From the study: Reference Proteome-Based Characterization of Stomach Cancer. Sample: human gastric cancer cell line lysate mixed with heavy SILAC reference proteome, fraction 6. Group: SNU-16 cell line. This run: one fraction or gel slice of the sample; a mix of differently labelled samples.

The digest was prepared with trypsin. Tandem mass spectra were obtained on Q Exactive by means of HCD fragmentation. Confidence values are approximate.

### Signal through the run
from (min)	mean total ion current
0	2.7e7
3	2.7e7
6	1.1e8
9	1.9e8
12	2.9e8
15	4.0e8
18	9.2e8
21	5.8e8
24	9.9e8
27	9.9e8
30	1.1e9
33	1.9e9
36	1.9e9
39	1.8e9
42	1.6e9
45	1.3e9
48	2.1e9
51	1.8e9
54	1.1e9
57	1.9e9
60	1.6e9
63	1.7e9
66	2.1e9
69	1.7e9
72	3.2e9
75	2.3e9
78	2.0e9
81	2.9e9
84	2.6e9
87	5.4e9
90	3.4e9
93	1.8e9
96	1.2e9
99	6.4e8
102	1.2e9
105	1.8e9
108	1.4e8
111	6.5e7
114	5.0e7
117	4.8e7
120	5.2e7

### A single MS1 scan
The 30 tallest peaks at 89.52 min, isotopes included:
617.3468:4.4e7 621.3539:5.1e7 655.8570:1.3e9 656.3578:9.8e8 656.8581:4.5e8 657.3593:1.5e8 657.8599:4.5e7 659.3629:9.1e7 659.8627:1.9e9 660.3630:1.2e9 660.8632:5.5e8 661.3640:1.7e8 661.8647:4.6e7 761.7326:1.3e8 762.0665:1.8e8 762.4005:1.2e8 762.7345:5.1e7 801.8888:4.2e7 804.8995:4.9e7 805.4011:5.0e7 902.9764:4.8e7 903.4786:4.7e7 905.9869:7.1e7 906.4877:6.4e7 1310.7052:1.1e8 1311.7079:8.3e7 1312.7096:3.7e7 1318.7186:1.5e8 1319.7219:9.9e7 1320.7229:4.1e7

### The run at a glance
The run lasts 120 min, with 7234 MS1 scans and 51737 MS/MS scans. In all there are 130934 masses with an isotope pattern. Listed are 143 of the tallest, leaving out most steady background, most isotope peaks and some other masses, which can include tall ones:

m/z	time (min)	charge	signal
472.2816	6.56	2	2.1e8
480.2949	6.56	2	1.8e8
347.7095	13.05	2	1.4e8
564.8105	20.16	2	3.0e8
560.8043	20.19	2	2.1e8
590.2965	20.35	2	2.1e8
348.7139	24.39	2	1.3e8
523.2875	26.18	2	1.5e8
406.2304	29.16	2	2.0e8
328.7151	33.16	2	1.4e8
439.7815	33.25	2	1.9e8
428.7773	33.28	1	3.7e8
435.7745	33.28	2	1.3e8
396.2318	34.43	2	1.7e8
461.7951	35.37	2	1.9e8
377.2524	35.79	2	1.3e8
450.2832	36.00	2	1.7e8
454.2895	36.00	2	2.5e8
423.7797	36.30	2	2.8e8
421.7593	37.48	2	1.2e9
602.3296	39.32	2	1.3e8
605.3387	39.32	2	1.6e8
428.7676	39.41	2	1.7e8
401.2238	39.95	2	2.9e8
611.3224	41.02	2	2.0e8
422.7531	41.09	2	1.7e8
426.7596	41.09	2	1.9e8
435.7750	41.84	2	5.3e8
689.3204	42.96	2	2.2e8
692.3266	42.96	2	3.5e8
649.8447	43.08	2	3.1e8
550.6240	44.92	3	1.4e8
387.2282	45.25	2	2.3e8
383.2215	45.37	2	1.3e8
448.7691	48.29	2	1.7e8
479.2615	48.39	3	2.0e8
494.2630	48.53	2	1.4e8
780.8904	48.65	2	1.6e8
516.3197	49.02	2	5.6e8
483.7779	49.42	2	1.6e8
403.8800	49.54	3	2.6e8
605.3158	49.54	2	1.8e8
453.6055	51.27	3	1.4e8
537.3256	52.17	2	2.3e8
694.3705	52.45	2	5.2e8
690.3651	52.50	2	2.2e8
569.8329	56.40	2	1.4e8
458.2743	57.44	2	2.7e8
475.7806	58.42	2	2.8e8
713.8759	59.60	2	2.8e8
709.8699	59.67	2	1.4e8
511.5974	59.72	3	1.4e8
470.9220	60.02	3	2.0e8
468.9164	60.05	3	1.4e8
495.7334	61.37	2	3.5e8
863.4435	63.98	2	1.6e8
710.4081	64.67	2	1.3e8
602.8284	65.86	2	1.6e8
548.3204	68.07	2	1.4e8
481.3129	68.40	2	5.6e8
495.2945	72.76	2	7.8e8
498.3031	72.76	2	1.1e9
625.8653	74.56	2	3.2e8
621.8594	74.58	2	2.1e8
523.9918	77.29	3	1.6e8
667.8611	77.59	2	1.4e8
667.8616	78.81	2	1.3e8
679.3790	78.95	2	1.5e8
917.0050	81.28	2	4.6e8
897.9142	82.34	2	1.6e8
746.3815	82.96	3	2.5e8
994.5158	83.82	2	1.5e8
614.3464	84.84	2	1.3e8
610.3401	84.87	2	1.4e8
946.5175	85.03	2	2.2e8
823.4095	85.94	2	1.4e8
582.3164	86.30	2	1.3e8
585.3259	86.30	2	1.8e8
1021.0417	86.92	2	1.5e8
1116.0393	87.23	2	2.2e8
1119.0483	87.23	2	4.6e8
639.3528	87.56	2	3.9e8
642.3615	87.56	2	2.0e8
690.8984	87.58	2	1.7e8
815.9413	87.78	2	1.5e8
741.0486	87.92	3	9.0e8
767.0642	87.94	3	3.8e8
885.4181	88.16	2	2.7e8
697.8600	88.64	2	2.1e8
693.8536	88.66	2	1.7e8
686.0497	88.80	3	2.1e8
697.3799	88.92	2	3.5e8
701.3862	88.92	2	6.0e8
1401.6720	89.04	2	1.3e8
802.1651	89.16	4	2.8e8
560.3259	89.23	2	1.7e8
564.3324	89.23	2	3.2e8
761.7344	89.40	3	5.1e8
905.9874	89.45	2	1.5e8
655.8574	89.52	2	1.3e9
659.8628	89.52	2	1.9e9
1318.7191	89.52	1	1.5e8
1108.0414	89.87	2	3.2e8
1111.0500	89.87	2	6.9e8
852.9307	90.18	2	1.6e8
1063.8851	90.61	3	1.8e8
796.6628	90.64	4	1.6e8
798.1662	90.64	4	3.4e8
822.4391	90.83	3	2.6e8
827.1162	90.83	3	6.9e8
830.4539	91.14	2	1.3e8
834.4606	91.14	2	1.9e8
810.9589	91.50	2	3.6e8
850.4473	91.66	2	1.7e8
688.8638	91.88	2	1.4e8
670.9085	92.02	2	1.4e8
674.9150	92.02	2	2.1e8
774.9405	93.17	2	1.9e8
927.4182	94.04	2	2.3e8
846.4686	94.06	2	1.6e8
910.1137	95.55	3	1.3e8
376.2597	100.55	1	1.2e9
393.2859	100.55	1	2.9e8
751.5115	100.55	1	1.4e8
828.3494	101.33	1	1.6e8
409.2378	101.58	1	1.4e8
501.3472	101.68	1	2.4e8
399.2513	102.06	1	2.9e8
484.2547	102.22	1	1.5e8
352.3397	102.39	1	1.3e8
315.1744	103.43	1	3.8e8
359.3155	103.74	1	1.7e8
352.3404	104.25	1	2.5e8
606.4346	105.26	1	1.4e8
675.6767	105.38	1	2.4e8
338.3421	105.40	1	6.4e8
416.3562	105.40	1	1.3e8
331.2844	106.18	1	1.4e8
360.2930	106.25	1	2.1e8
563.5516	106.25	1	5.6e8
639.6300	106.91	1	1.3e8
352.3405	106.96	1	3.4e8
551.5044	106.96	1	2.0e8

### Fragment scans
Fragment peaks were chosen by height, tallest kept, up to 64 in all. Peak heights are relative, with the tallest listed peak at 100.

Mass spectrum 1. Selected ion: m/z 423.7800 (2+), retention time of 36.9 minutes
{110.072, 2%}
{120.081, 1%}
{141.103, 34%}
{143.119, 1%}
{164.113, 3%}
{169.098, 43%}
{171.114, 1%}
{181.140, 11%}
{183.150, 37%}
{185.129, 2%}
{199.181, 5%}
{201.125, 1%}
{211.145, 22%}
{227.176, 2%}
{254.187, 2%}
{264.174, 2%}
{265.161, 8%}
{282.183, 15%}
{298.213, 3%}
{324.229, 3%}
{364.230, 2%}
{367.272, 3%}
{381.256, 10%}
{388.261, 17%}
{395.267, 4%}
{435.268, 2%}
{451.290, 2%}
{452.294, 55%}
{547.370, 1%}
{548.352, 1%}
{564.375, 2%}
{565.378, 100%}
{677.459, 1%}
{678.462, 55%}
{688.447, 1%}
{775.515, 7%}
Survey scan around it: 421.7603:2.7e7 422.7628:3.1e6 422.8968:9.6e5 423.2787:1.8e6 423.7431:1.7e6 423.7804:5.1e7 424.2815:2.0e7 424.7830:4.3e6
Sequences that fit: {"APIIAVTR(+6)": "secure, 99%"}
From: Pyruvate kinase PKM (PKM, P14618)
Fragment matches: 565.38 [b(6)+] | 678.46 [y(6)+] | 452.29 [y(4)+] | 169.10 [b(2)+] | 183.15 [PI-CO internal] | 141.10 [a(2)+] | 211.15 [PI internal] | 388.26 [y(7)++] | 282.18 [b(3)+] | 181.14 [y(1)+] | 381.26 [y(3)+] | 265.16 [y(2)-NH3+] | 775.52 [y(7)+] | 199.18 [II-CO internal] | 395.27 [b(4)+] | 324.23 [PII internal] | 367.27 [a(4)+] | 298.21 [IIA internal] | 164.11 [y(1)-NH3+] | 227.18 [II internal] | 364.23 [y(3)-NH3+] | 185.13 [IA internal] | 435.27 [y(4)-NH3+] | 254.19 [a(3)+] | 264.17 [b(3)-H2O+] | 548.35 [y(5)-NH3+] | 201.13 [VT internal] | 171.11 [AV internal] | 143.12 [AV-CO internal]

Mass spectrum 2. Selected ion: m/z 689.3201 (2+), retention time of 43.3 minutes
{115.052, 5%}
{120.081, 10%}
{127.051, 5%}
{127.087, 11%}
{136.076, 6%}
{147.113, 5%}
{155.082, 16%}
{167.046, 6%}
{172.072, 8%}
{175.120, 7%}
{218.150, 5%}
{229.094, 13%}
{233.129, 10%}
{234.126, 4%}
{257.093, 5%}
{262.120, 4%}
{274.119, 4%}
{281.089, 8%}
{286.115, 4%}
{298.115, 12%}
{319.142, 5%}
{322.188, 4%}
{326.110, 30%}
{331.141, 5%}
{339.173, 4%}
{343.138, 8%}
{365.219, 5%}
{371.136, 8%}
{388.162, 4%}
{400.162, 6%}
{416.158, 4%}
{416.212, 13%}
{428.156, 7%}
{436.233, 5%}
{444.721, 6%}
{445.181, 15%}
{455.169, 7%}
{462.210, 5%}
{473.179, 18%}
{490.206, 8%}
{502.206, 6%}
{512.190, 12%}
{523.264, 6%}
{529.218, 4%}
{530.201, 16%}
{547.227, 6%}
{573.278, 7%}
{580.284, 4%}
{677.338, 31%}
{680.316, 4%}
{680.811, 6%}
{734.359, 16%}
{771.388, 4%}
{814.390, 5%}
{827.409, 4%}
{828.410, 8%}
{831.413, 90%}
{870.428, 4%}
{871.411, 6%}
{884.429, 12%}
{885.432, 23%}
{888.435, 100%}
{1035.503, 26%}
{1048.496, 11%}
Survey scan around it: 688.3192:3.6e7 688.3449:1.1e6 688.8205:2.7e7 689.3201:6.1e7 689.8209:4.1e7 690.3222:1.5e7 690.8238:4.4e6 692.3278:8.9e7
Sequences that fit: {"GGGGNFGPGPGSNFR": "secure, 99%"}
From: Heterogeneous nuclear ribonucleoproteins A2/B1 (HNRNPA2B1, P22626)
Fragment matches: 888.44 [y(9)+] | 831.41 [y(8)+] | 677.34 [y(6)+] | 326.11 [b(5)-NH3+] | 1035.50 [y(10)+] | 473.18 [b(6)-NH3+] | 734.36 [y(7)+] | 155.08 [GP internal] | 530.20 [b(7)-NH3+] | 416.21 [y(8)++] | 229.09 [b(4)+] | 127.09 [GP-CO internal] | 120.08 [imm. F] | 490.21 [b(6)+] | 343.14 [b(5)+] | 172.07 [b(3)+] | 175.12 [y(1)+] | 444.72 [y(9)++] | 871.41 [y(9)-NH3+] | 547.23 [b(7)+] | 523.26 [y(4)+] | 680.81 [p-NH3++] | 436.23 [y(3)+] | 462.21 [a(6)+] | 319.14 [GNF internal] | 814.39 [y(8)-NH3+] | 115.05 [b(2)+] | 262.12 [NF internal] | 870.43 [y(9)-H2O+] | 322.19 [y(2)+] | 529.22 [b(7)-H2O+] | 234.13 [NF-CO internal] | 680.32 [p-H2O++] | 286.12 [GGGN internal] | 580.28 [y(5)+]

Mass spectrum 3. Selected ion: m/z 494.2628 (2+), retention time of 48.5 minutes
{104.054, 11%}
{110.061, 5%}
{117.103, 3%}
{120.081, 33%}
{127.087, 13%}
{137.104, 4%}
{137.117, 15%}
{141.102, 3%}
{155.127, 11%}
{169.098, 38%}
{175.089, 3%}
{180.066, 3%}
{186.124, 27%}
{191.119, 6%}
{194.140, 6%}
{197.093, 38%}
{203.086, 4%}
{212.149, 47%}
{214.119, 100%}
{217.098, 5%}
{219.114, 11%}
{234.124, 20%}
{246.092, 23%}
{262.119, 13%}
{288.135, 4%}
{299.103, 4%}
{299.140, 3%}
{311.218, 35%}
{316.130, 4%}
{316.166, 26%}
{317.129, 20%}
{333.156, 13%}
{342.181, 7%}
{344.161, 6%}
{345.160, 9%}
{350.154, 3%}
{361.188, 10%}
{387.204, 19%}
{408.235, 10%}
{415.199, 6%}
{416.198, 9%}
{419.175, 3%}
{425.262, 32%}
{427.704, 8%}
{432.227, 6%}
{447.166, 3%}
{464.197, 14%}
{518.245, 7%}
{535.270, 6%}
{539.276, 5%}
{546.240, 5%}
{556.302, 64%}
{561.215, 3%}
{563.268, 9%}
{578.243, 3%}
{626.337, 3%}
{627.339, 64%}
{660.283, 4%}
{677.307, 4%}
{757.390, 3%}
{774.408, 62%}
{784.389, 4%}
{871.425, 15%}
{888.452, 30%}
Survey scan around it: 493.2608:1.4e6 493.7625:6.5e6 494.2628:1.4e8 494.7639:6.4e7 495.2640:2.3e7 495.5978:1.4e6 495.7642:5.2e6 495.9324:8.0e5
Sequences that fit: {"VNFAHFPR": "probable, 95%"}
From: Leucine-rich repeat transmembrane neuronal protein 1 (LRRTM1, Q86UE6)
Fragment matches: 214.12 [b(2)+] | 627.34 [y(5)+] | 556.30 [y(4)+] | 774.41 [y(6)+] | 197.09 [b(2)-NH3+] | 120.08 [imm. F] | 888.45 [y(7)+] | 186.12 [a(2)+] | 234.12 [NF-CO internal] | 871.43 [y(7)-NH3+] | 333.16 [NFA internal] | 262.12 [NF internal] | 219.11 [FA internal] | 361.19 [b(3)+] | 415.20 [b(4)-NH3+] | 191.12 [FA-CO internal] | 432.23 [b(4)+] | 344.16 [b(3)-NH3+] | 539.28 [y(4)-NH3+]

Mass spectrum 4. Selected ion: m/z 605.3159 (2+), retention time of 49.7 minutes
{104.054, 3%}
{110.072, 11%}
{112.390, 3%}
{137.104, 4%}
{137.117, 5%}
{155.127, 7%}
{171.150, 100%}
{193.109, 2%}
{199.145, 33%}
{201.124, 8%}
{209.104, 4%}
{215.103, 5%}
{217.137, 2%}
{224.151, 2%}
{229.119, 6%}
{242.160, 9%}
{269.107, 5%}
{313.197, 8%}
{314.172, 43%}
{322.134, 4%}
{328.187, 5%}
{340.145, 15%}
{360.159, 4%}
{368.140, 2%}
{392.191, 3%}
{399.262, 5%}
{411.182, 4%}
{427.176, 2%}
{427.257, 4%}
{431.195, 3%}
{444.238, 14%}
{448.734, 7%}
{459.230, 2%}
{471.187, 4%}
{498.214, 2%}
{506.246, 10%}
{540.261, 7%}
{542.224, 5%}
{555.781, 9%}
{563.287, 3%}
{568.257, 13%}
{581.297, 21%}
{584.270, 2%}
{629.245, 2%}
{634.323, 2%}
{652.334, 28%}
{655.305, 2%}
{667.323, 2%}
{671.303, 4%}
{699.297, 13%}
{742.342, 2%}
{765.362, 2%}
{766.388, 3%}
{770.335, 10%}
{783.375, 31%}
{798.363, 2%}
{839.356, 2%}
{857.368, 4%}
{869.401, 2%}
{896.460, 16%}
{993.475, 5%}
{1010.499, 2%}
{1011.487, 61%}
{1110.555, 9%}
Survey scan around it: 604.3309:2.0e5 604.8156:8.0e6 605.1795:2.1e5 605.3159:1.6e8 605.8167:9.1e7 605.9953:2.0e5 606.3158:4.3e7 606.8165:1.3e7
Sequences that fit: {"VVDLMAHMASK(+8)": "secure, 99%"}
From: Glyceraldehyde-3-phosphate dehydrogenase (GAPDH, P04406)
Fragment matches: 171.15 [a(2)+] | 1011.49 [y(9)+] | 314.17 [b(3)+] | 199.15 [b(2)+] | 783.38 [y(7)+] | 652.33 [y(6)+] | 581.30 [y(5)+] | 896.46 [y(8)+] | 340.15 [MAH internal] | 444.24 [y(4)+] | 110.07 [imm. H] | 506.25 [y(9)++] | 555.78 [y(10)++] | 242.16 [y(2)+] | 1110.56 [y(10)+] | 201.12 [DL-CO internal] | 313.20 [y(3)+] | 155.13 [y(1)+] | 448.73 [y(8)++] | 229.12 [DL internal] | 328.19 [VDL internal] | 269.11 [HM internal] | 993.48 [y(9)-H2O+] | 137.12 [y(1)-H2O+] | 399.26 [a(4)+] | 215.10 [VD internal] | 209.10 [AH internal] | 471.19 [MAHM internal] | 360.16 [DLM internal] | 427.26 [b(4)+] | 411.18 [AHMA internal] | 766.39 [b(7)+] | 104.05 [imm. M] | 392.19 [y(7)++] | 563.29 [y(5)-H2O+] | 431.20 [DLMA internal] | 765.36 [y(7)-H2O+] | 224.15 [y(2)-H2O+] | 459.23 [VDLM internal] | 634.32 [y(6)-H2O+] | 427.18 [HMAS internal]

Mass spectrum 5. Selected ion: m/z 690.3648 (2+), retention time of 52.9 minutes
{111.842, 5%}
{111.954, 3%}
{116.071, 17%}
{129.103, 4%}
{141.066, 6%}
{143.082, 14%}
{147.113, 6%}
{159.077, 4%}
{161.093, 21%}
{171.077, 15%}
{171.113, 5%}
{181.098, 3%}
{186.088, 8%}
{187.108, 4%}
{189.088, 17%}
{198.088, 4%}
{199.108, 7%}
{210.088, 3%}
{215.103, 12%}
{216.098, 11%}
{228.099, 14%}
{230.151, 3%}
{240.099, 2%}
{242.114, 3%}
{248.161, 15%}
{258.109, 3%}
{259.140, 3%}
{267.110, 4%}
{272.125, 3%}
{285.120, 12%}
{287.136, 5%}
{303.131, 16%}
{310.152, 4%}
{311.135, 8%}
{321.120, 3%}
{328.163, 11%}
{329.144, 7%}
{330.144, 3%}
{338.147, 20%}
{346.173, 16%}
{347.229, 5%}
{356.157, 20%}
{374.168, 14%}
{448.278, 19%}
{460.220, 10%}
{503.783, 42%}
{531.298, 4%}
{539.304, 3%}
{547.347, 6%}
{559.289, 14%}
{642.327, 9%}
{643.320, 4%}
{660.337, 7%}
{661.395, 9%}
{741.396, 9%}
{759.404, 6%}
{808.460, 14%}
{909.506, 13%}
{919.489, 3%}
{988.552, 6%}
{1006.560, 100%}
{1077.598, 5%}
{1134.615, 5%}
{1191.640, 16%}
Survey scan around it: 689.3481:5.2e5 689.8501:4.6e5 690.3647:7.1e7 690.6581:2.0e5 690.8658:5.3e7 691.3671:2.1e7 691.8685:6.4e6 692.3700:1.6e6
Sequences that fit: {"STGGAPTFNVTVTK": "secure, 99%"}
From: Profilin-1 (PFN1, P07737)
Fragment matches: 1006.56 [y(9)+] | 503.78 [y(9)++] | 161.09 [a(2)+] | 356.16 [b(5)-H2O+] | 448.28 [y(4)+] | 189.09 [b(2)+] | 303.13 [b(4)+] | 346.17 [a(5)+] | 1191.64 [y(12)+] | 248.16 [y(2)+] | 171.08 [b(2)-H2O+] | 559.29 [PTFNV internal] | 808.46 [y(7)+] | 374.17 [b(5)+] | 228.10 [b(3)-H2O+] | 909.51 [y(8)+] | 285.12 [b(4)-H2O+] | 216.10 [TGG internal] | 460.22 [PTFN internal] | 661.40 [y(6)+] | 186.09 [GGA internal] | 199.11 [PT internal] | 660.34 [PTFNVT internal] | 147.11 [y(1)+] | 141.07 [TG-H2O internal] | 988.55 [y(9)-H2O+] | 547.35 [y(5)+] | 1134.62 [y(11)+] | 287.14 [TGGA internal] | 347.23 [y(3)+] | 1077.60 [y(10)+] | 171.11 [PT-CO internal] | 159.08 [TG internal] | 129.10 [y(1)-H2O+] | 198.09 [TGG-H2O internal] | 181.10 [PT-H2O internal] | 539.30 [y(10)++] | 230.15 [y(2)-H2O+]

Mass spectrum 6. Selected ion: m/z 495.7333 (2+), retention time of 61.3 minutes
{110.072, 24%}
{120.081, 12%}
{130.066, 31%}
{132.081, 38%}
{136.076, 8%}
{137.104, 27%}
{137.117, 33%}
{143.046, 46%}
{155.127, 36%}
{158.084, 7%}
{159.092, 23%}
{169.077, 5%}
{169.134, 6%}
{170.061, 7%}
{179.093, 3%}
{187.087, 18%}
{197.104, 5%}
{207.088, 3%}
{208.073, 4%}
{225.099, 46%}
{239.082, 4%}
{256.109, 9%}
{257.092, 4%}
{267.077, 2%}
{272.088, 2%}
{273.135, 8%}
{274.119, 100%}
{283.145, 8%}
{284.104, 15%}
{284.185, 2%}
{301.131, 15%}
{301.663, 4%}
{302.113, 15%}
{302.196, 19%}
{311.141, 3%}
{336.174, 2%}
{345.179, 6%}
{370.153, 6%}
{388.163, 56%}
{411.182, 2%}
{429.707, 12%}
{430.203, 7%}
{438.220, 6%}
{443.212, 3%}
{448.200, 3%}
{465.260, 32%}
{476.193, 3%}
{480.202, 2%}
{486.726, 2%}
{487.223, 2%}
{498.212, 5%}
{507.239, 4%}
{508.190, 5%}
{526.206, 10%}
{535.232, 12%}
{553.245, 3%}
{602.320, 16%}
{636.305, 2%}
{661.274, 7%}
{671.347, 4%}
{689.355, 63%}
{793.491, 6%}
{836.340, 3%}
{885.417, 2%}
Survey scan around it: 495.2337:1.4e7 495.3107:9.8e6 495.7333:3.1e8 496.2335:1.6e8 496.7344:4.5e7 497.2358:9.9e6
Sequences that fit: {"DWSHYFK(+8)": "secure, 99%"}
From: Keratin, type I cytoskeletal 18 (KRT18, P05783) (or a close relative)
Fragment matches: 274.12 [a(2)+] | 689.36 [y(5)+] | 388.16 [SHY internal] | 225.10 [SH internal] | 155.13 [y(1)+] | 137.12 [y(1)-H2O+] | 465.26 [y(3)+] | 110.07 [imm. H] | 159.09 [imm. W] | 302.20 [y(2)+] | 602.32 [y(4)+] | 284.10 [b(2)-H2O+] | 302.11 [b(2)+] | 301.13 [HY internal] | 120.08 [imm. F] | 535.23 [SHYF internal] | 429.71 [y(6)-NH3++] | 526.21 [b(4)+] | 136.08 [imm. Y] | 273.14 [HY-CO internal] | 283.15 [YF-CO internal] | 438.22 [y(6)++] | 370.15 [SHY-H2O internal] | 345.18 [y(5)++] | 508.19 [b(4)-H2O+] | 197.10 [SH-CO internal] | 498.21 [a(4)+] | 301.66 [y(4)++] | 671.35 [y(5)-H2O+] | 448.20 [HYF internal] | 207.09 [SH-H2O internal] | 836.34 [b(6)+] | 311.14 [YF internal] | 487.22 [p-NH3++] | 284.19 [y(2)-H2O+] | 411.18 [WSH internal] | 336.17 [y(5)-H2O++] | 486.73 [p-H2O++]

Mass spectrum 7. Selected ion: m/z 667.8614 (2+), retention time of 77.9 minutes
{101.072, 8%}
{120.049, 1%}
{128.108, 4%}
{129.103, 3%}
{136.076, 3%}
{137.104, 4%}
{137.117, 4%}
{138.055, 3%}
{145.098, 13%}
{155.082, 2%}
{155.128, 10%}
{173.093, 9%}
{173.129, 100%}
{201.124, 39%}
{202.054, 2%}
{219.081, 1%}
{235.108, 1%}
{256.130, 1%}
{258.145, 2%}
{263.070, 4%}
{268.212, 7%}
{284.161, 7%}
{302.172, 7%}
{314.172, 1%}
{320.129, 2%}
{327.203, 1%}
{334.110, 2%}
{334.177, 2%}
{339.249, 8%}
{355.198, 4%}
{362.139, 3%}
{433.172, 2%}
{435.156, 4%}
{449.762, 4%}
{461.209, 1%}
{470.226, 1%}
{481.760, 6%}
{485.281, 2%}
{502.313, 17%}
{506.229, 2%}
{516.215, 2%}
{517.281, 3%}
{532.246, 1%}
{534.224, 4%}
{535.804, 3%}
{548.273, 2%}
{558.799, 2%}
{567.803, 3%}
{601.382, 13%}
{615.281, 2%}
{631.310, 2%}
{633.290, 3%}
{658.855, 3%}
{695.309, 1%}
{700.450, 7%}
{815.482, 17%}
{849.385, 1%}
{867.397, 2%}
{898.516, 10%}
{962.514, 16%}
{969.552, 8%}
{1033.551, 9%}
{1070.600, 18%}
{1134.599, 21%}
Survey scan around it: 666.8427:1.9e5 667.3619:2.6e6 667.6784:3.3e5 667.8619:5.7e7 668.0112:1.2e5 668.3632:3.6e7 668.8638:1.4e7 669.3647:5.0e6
Sequences that fit: {"TVTAM(ox)DVVYALK(+8)": "secure, 99%"}
From: Histone H4 (H4C1, P62805)
Fragment matches: 173.13 [a(2)+] | 201.12 [b(2)+] | 1134.60 [y(10)+] | 1070.60 [y(10)-CH4SO+] | 502.31 [y(4)+] | 815.48 [y(7)+] | 962.51 [y(8)+] | 145.10 [TA-CO internal] | 601.38 [y(5)+] | 155.13 [y(1)+] | 898.52 [y(8)-CH4SO+] | 1033.55 [y(9)+] | 173.09 [TA internal] | 339.25 [y(3)+] | 969.55 [y(9)-CH4SO+] | 302.17 [b(3)+] | 268.21 [y(2)+] | 700.45 [y(6)+] | 284.16 [b(3)-H2O+] | 481.76 [y(8)++] | 449.76 [y(8)-CH4SO++] | 137.12 [y(1)-H2O+] | 355.20 [b(4)-H2O+] | 435.16 [TAM(ox)D internal] | 263.07 [M(ox)D internal] | 362.14 [M(ox)DV internal] | 535.80 [y(10)-CH4SO++] | 567.80 [y(10)++] | 517.28 [y(9)++] | 658.86 [p-H2O++] | 136.08 [imm. Y] | 334.11 [AM(ox)D internal] | 485.28 [y(9)-CH4SO++] | 320.13 [TAM(ox) internal] | 334.18 [VYA internal] | 155.08 [TA-H2O internal] | 558.80 [y(10)-H2O++] | 219.08 [AM(ox) internal] | 461.21 [M(ox)DVV internal] | 314.17 [DVV internal] | 235.11 [YA internal]

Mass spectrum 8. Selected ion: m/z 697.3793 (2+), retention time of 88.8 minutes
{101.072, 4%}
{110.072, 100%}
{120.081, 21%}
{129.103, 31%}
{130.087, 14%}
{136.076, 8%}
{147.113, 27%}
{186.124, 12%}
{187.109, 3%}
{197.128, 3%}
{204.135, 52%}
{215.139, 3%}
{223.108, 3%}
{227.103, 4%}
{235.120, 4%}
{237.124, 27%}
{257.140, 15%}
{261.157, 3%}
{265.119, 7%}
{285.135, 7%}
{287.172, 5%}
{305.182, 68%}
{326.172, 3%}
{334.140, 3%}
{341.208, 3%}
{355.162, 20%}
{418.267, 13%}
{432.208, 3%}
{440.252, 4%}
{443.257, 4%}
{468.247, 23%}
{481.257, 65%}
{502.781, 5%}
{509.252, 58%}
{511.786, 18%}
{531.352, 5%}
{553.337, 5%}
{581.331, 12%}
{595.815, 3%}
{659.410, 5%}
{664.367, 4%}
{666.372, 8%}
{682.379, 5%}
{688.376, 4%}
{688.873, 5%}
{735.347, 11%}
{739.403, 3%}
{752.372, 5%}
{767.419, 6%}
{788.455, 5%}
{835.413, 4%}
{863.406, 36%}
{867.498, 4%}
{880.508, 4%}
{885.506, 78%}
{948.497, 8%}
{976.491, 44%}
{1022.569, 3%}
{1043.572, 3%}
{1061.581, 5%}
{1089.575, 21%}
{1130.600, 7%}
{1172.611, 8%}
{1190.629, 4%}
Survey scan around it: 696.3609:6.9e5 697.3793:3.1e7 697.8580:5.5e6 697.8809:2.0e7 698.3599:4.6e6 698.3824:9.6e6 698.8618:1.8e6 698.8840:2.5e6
Sequences that fit: {"(pyro)-QLFHPEQLITGK": "favoured, 65%", "(pyro)-QIFHPEQLITGK": "outside chance, 30%"}
From: Tubulin alpha-1B chain (TUBA1B, P68363) (or a close relative)
Fragment matches, assuming the first: 110.07 [imm. H] | 885.51 [y(8)+] | 305.18 [y(3)+] | 481.26 [a(4)+] | 509.25 [b(4)+] | 204.14 [y(2)+] | 976.49 [b(8)+] | 863.41 [b(7)+] | 129.10 [y(1)-H2O+] | 147.11 [y(1)+] | 468.25 [PEQL internal] | 1089.58 [b(9)+] | 120.08 [imm. F] | 355.16 [b(3)-NH3+] | 511.79 [y(9)++] | 257.14 [FH-CO internal] | 130.09 [y(1)-NH3+] | 418.27 [y(4)+] | 186.12 [y(2)-H2O+] | 581.33 [PEQLI internal] | 735.35 [b(6)+] | 948.50 [a(8)+] | 1172.61 [b(10)-H2O+] | 285.14 [FH internal] | 502.78 [y(9)-H2O++] | 531.35 [y(5)+] | 682.38 [PEQLIT internal] | 788.46 [y(7)+] | 659.41 [y(6)+] | 1061.58 [a(9)+] | 287.17 [y(3)-H2O+] | 688.87 [p-H2O++ isotope] | 227.10 [PE internal] | 443.26 [y(8)++] | 867.50 [y(8)-H2O+] | 835.41 [a(7)+] | 688.38 [p-H2O++] | 235.12 [HP internal] | 101.07 [imm. Q] | 1190.63 [b(10)+] | 595.82 [b(10)++] | 187.11 [y(2)-NH3+] | 197.13 [a(2)+] | 1022.57 [y(9)+] | 432.21 [b(7)++] | 215.14 [IT internal]

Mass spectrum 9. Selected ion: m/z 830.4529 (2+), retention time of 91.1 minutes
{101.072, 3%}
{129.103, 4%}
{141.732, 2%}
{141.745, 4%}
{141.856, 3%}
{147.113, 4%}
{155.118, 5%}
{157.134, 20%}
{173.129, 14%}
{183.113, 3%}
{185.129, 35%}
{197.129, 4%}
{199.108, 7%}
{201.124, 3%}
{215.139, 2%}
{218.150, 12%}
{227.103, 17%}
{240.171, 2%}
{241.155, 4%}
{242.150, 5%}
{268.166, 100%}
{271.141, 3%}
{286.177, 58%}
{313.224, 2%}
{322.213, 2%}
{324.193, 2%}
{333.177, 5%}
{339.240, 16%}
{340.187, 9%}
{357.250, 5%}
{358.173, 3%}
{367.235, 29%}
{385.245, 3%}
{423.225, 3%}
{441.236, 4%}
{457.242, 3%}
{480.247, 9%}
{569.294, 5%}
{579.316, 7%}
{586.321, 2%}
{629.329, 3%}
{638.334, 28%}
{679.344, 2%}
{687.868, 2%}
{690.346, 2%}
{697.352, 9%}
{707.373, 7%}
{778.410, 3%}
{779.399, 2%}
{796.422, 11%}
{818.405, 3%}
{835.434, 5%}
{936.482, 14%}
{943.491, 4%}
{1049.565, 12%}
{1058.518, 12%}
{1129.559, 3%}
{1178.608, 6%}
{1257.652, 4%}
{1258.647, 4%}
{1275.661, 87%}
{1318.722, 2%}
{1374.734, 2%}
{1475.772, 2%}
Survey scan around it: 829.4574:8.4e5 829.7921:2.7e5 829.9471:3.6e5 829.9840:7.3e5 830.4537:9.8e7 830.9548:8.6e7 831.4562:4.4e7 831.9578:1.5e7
Sequences that fit: {"ALTVPELTQQVFDAK": "secure, 99%"}
From: Tubulin beta chain (TUBB, P07437)
Fragment matches: 268.17 [b(3)-H2O+] | 1275.66 [y(11)+] | 286.18 [b(3)+] | 185.13 [b(2)+] | 367.24 [b(4)-H2O+] | 638.33 [y(11)++] | 157.13 [a(2)+] | 227.10 [PE internal] | 936.48 [y(8)+] | 1049.57 [y(9)+] | 218.15 [y(2)+] | 697.35 [PELTQQ internal] | 340.19 [PEL internal] | 480.25 [y(4)+] | 199.11 [PE-CO internal] | 707.37 [y(6)+] | 579.32 [y(5)+] | 1178.61 [y(10)+] | 835.43 [y(7)+] | 333.18 [y(3)+] | 357.25 [a(4)+] | 569.29 [PELTQ internal] | 147.11 [y(1)+] | 129.10 [y(1)-H2O+] | 1258.65 [y(11)-H2O+ isotope] | 441.24 [PELT internal] | 197.13 [VP internal] | 1257.65 [y(11)-H2O+] | 201.12 [y(2)-NH3+] | 629.33 [y(11)-H2O++] | 385.25 [b(4)+] | 818.41 [y(7)-NH3+] | 457.24 [TQQV internal] | 358.17 [TQQ internal] | 101.07 [imm. Q] | 690.35 [y(6)-NH3+] | 687.87 [y(12)++] | 215.14 [LT internal] | 1374.73 [y(12)+] | 1475.77 [y(13)+]

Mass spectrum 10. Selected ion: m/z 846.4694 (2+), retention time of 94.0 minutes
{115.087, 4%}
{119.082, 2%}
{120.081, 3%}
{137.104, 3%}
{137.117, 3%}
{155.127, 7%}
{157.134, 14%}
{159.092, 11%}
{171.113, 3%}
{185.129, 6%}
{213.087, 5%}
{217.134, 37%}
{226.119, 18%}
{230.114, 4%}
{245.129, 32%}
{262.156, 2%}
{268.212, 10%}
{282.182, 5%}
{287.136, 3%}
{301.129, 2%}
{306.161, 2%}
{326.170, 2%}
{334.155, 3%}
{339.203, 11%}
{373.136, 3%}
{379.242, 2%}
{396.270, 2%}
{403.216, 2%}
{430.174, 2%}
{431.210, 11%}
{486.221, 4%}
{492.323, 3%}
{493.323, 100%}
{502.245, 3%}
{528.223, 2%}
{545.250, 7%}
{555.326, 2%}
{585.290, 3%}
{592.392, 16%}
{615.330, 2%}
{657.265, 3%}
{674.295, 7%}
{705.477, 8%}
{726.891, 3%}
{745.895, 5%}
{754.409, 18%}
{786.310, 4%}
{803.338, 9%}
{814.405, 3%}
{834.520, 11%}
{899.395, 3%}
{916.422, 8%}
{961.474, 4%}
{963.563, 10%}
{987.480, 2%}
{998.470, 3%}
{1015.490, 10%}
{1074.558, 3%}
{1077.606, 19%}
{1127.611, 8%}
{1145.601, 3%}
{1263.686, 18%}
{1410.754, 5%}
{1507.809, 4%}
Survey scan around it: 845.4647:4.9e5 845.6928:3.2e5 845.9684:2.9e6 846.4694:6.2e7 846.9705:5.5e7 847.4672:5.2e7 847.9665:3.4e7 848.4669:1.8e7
Sequences that fit: {"ALPFWNEEIVPQIK(+8)": "secure, 99%"}
From: Phosphoglycerate mutase 1 (PGAM1, P18669) (or a close relative)
Fragment matches: 493.32 [y(4)+] | 217.13 [PF-CO internal] | 245.13 [PF internal] | 1077.61 [y(9)+] | 754.41 [y(12)++] | 226.12 [PQ internal] | 1263.69 [y(10)+] | 592.39 [y(5)+] | 157.13 [a(2)+] | 834.52 [y(7)+] | 159.09 [imm. W] | 431.21 [PFW internal] | 339.20 [PQI internal] | 268.21 [y(2)+] | 963.56 [y(8)+] | 803.34 [PFWNEE internal] | 705.48 [y(6)+] | 155.13 [y(1)+] | 545.25 [PFWN internal] | 674.30 [PFWNE internal] | 185.13 [b(2)+] | 1410.75 [y(11)+] | 282.18 [b(3)+] | 745.90 [y(12)-NH3++] | 1507.81 [y(12)+] | 486.22 [NEEI internal] | 120.08 [imm. F] | 373.14 [NEE internal] | 137.12 [y(1)-H2O+] | 334.16 [FW internal] | 396.27 [y(3)+] | 301.13 [WN internal] | 430.17 [WNE internal] | 379.24 [y(3)-NH3+] | 306.16 [FW-CO internal] | 615.33 [b(5)+]

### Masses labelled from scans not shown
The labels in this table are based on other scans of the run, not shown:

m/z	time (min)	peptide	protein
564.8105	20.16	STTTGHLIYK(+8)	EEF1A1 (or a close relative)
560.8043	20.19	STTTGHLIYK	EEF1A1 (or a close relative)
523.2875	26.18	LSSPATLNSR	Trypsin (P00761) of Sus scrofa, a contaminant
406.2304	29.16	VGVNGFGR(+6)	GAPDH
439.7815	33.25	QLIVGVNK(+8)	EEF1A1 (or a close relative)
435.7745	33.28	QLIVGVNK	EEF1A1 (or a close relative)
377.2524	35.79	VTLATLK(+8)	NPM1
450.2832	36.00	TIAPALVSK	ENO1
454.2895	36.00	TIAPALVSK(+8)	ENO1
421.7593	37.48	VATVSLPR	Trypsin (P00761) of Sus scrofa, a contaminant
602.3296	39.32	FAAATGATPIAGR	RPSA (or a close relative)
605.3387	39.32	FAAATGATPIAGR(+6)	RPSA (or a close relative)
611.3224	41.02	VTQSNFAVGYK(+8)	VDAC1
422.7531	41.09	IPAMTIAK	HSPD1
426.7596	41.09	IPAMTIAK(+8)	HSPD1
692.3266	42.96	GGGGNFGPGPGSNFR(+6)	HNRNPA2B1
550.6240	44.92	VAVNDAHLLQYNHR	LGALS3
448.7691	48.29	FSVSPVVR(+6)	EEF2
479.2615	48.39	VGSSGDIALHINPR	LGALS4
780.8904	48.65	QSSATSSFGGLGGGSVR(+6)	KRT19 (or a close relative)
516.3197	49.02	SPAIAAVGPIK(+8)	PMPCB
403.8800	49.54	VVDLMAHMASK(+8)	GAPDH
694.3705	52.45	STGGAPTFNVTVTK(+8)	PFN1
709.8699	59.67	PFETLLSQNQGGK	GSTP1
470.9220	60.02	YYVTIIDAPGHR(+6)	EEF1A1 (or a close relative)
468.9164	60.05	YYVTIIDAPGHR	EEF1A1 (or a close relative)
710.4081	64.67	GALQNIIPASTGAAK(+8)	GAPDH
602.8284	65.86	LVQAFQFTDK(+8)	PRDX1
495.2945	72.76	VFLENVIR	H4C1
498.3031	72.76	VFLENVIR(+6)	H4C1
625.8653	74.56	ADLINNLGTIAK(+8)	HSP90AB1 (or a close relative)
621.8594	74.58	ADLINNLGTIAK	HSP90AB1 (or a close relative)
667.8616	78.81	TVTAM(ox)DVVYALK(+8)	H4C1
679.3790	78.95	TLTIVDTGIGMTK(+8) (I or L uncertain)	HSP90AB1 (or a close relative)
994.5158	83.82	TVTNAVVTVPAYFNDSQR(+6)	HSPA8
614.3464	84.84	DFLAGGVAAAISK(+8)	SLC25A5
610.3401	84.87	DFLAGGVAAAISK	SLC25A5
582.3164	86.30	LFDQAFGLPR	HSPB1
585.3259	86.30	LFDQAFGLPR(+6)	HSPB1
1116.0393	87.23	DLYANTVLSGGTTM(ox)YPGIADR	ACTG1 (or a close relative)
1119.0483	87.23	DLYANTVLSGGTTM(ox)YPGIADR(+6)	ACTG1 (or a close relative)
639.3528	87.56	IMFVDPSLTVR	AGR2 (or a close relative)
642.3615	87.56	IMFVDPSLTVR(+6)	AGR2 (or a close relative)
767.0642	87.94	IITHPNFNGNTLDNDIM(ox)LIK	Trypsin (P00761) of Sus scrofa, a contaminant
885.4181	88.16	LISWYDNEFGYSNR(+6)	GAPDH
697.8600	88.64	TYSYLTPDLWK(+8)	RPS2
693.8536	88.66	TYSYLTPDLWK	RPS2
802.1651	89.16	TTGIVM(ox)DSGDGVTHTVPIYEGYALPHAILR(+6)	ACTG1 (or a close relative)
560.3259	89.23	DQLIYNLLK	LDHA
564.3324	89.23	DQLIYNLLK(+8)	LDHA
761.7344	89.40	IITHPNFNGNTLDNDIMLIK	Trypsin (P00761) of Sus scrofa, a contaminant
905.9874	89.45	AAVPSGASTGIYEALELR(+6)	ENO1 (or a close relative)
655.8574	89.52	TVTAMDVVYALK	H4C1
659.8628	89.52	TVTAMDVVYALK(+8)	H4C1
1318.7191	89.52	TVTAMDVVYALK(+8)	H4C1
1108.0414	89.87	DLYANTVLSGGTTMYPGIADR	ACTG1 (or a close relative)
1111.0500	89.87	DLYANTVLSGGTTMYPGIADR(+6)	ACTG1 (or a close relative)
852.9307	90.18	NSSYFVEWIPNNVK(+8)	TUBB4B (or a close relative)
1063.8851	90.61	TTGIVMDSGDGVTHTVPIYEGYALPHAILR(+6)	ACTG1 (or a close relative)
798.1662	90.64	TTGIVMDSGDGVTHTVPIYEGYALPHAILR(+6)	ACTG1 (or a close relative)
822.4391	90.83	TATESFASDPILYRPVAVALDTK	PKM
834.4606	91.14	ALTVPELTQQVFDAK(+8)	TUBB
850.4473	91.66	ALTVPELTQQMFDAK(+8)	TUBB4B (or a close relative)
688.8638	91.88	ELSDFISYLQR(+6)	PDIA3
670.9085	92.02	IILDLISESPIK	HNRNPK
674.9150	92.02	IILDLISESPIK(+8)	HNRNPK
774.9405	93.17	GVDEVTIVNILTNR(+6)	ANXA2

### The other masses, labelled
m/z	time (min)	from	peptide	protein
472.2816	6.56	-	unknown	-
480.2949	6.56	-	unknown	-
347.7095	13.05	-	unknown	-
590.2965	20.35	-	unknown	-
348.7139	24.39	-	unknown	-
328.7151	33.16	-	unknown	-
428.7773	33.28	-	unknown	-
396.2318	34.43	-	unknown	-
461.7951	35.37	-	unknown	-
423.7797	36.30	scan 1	APIIAVTR(+6)	PKM
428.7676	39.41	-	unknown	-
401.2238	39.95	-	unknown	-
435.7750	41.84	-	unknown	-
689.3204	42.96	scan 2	GGGGNFGPGPGSNFR	HNRNPA2B1
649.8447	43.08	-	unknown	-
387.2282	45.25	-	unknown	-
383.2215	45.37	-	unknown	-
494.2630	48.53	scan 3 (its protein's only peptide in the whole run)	VNFAHFPR	LRRTM1 (rests on one peptide)
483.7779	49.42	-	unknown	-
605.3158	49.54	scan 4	VVDLMAHMASK(+8)	GAPDH
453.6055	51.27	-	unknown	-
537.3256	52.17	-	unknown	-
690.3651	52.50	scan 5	STGGAPTFNVTVTK	PFN1
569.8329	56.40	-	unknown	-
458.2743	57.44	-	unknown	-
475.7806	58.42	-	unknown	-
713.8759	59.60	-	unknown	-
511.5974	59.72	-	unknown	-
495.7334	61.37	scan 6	DWSHYFK(+8)	KRT18 (or a close relative)
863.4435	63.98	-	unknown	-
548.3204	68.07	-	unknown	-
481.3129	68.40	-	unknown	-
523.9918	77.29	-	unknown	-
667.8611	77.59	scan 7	TVTAM(ox)DVVYALK(+8)	H4C1
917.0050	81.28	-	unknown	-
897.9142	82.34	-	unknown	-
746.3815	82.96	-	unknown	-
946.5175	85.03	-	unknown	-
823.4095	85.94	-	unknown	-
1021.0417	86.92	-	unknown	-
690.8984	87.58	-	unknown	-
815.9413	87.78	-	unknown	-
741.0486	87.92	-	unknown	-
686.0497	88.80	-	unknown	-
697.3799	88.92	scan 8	(pyro)-QLFHPEQLITGK (I or L uncertain)	TUBA1B (or a close relative)
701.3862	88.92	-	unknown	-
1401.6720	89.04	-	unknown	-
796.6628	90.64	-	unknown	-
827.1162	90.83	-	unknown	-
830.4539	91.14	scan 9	ALTVPELTQQVFDAK	TUBB
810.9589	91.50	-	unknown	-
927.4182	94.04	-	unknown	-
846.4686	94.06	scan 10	ALPFWNEEIVPQIK(+8)	PGAM1 (or a close relative)
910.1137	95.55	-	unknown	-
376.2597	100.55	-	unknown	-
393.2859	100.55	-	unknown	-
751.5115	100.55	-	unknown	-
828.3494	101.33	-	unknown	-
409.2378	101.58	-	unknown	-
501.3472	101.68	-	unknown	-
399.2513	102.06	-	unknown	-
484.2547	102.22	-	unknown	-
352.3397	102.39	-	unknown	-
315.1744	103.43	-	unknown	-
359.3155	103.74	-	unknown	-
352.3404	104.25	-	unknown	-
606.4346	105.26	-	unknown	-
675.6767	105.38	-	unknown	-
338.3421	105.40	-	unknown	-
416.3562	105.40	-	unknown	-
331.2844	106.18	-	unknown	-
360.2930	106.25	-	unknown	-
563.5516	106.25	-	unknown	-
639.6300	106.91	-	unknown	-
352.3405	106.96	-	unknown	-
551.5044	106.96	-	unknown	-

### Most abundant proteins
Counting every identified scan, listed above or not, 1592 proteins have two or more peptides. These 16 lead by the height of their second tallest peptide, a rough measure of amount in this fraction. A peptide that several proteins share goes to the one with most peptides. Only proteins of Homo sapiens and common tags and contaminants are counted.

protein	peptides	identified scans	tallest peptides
Histone H4 (H4C1, P62805)	7	90	1.9e9 1.1e9 2.8e7
Trypsin (P00761, Sus scrofa), a common contaminant	6	30	1.2e9 5.1e8 1.5e8
Actin, cytoplasmic 2 (ACTG1, P63261) (or a close relative)	22	96	6.9e8 3.4e8 1.0e8
Elongation factor 1-alpha 1 (EEF1A1, P68104) (or a close relative)	12	84	4.0e8 3.0e8 2.0e8
Tubulin alpha-1B chain (TUBA1B, P68363) (or a close relative)	12	40	3.5e8 2.7e8 1.6e7
Glyceraldehyde-3-phosphate dehydrogenase (GAPDH, P04406)	18	105	2.7e8 2.6e8 2.5e8
Pyruvate kinase PKM (PKM, P14618)	18	64	2.8e8 2.6e8 6.6e7
Histone H2AX (H2AX, P16104) (or a close relative)	4	15	2.8e8 2.1e8 3.1e6
Tubulin beta-4B chain (TUBB4B, P68371)	16	58	1.7e8 1.6e8 5.6e7
Heat shock protein HSP 90-beta (HSP90AB1, P08238)	21	103	3.2e8 1.5e8 5.4e7
Alpha-enolase (ENO1, P06733)	17	48	2.5e8 1.5e8 9.7e7
L-lactate dehydrogenase A chain (LDHA, P00338)	12	46	3.2e8 1.3e8 7.3e7
Heat shock cognate 71 kDa protein (HSPA8, P11142)	16	96	1.5e8 1.2e8 1.2e8
Elongation factor 2 (EEF2, P13639)	17	78	1.7e8 1.2e8 9.5e7
ADP/ATP translocase 2 (SLC25A5, P05141)	3	16	1.4e8 1.2e8 7.5e7
Small ribosomal subunit protein uS5 (RPS2, P15880)	5	17	2.1e8 1.1e8 2.1e7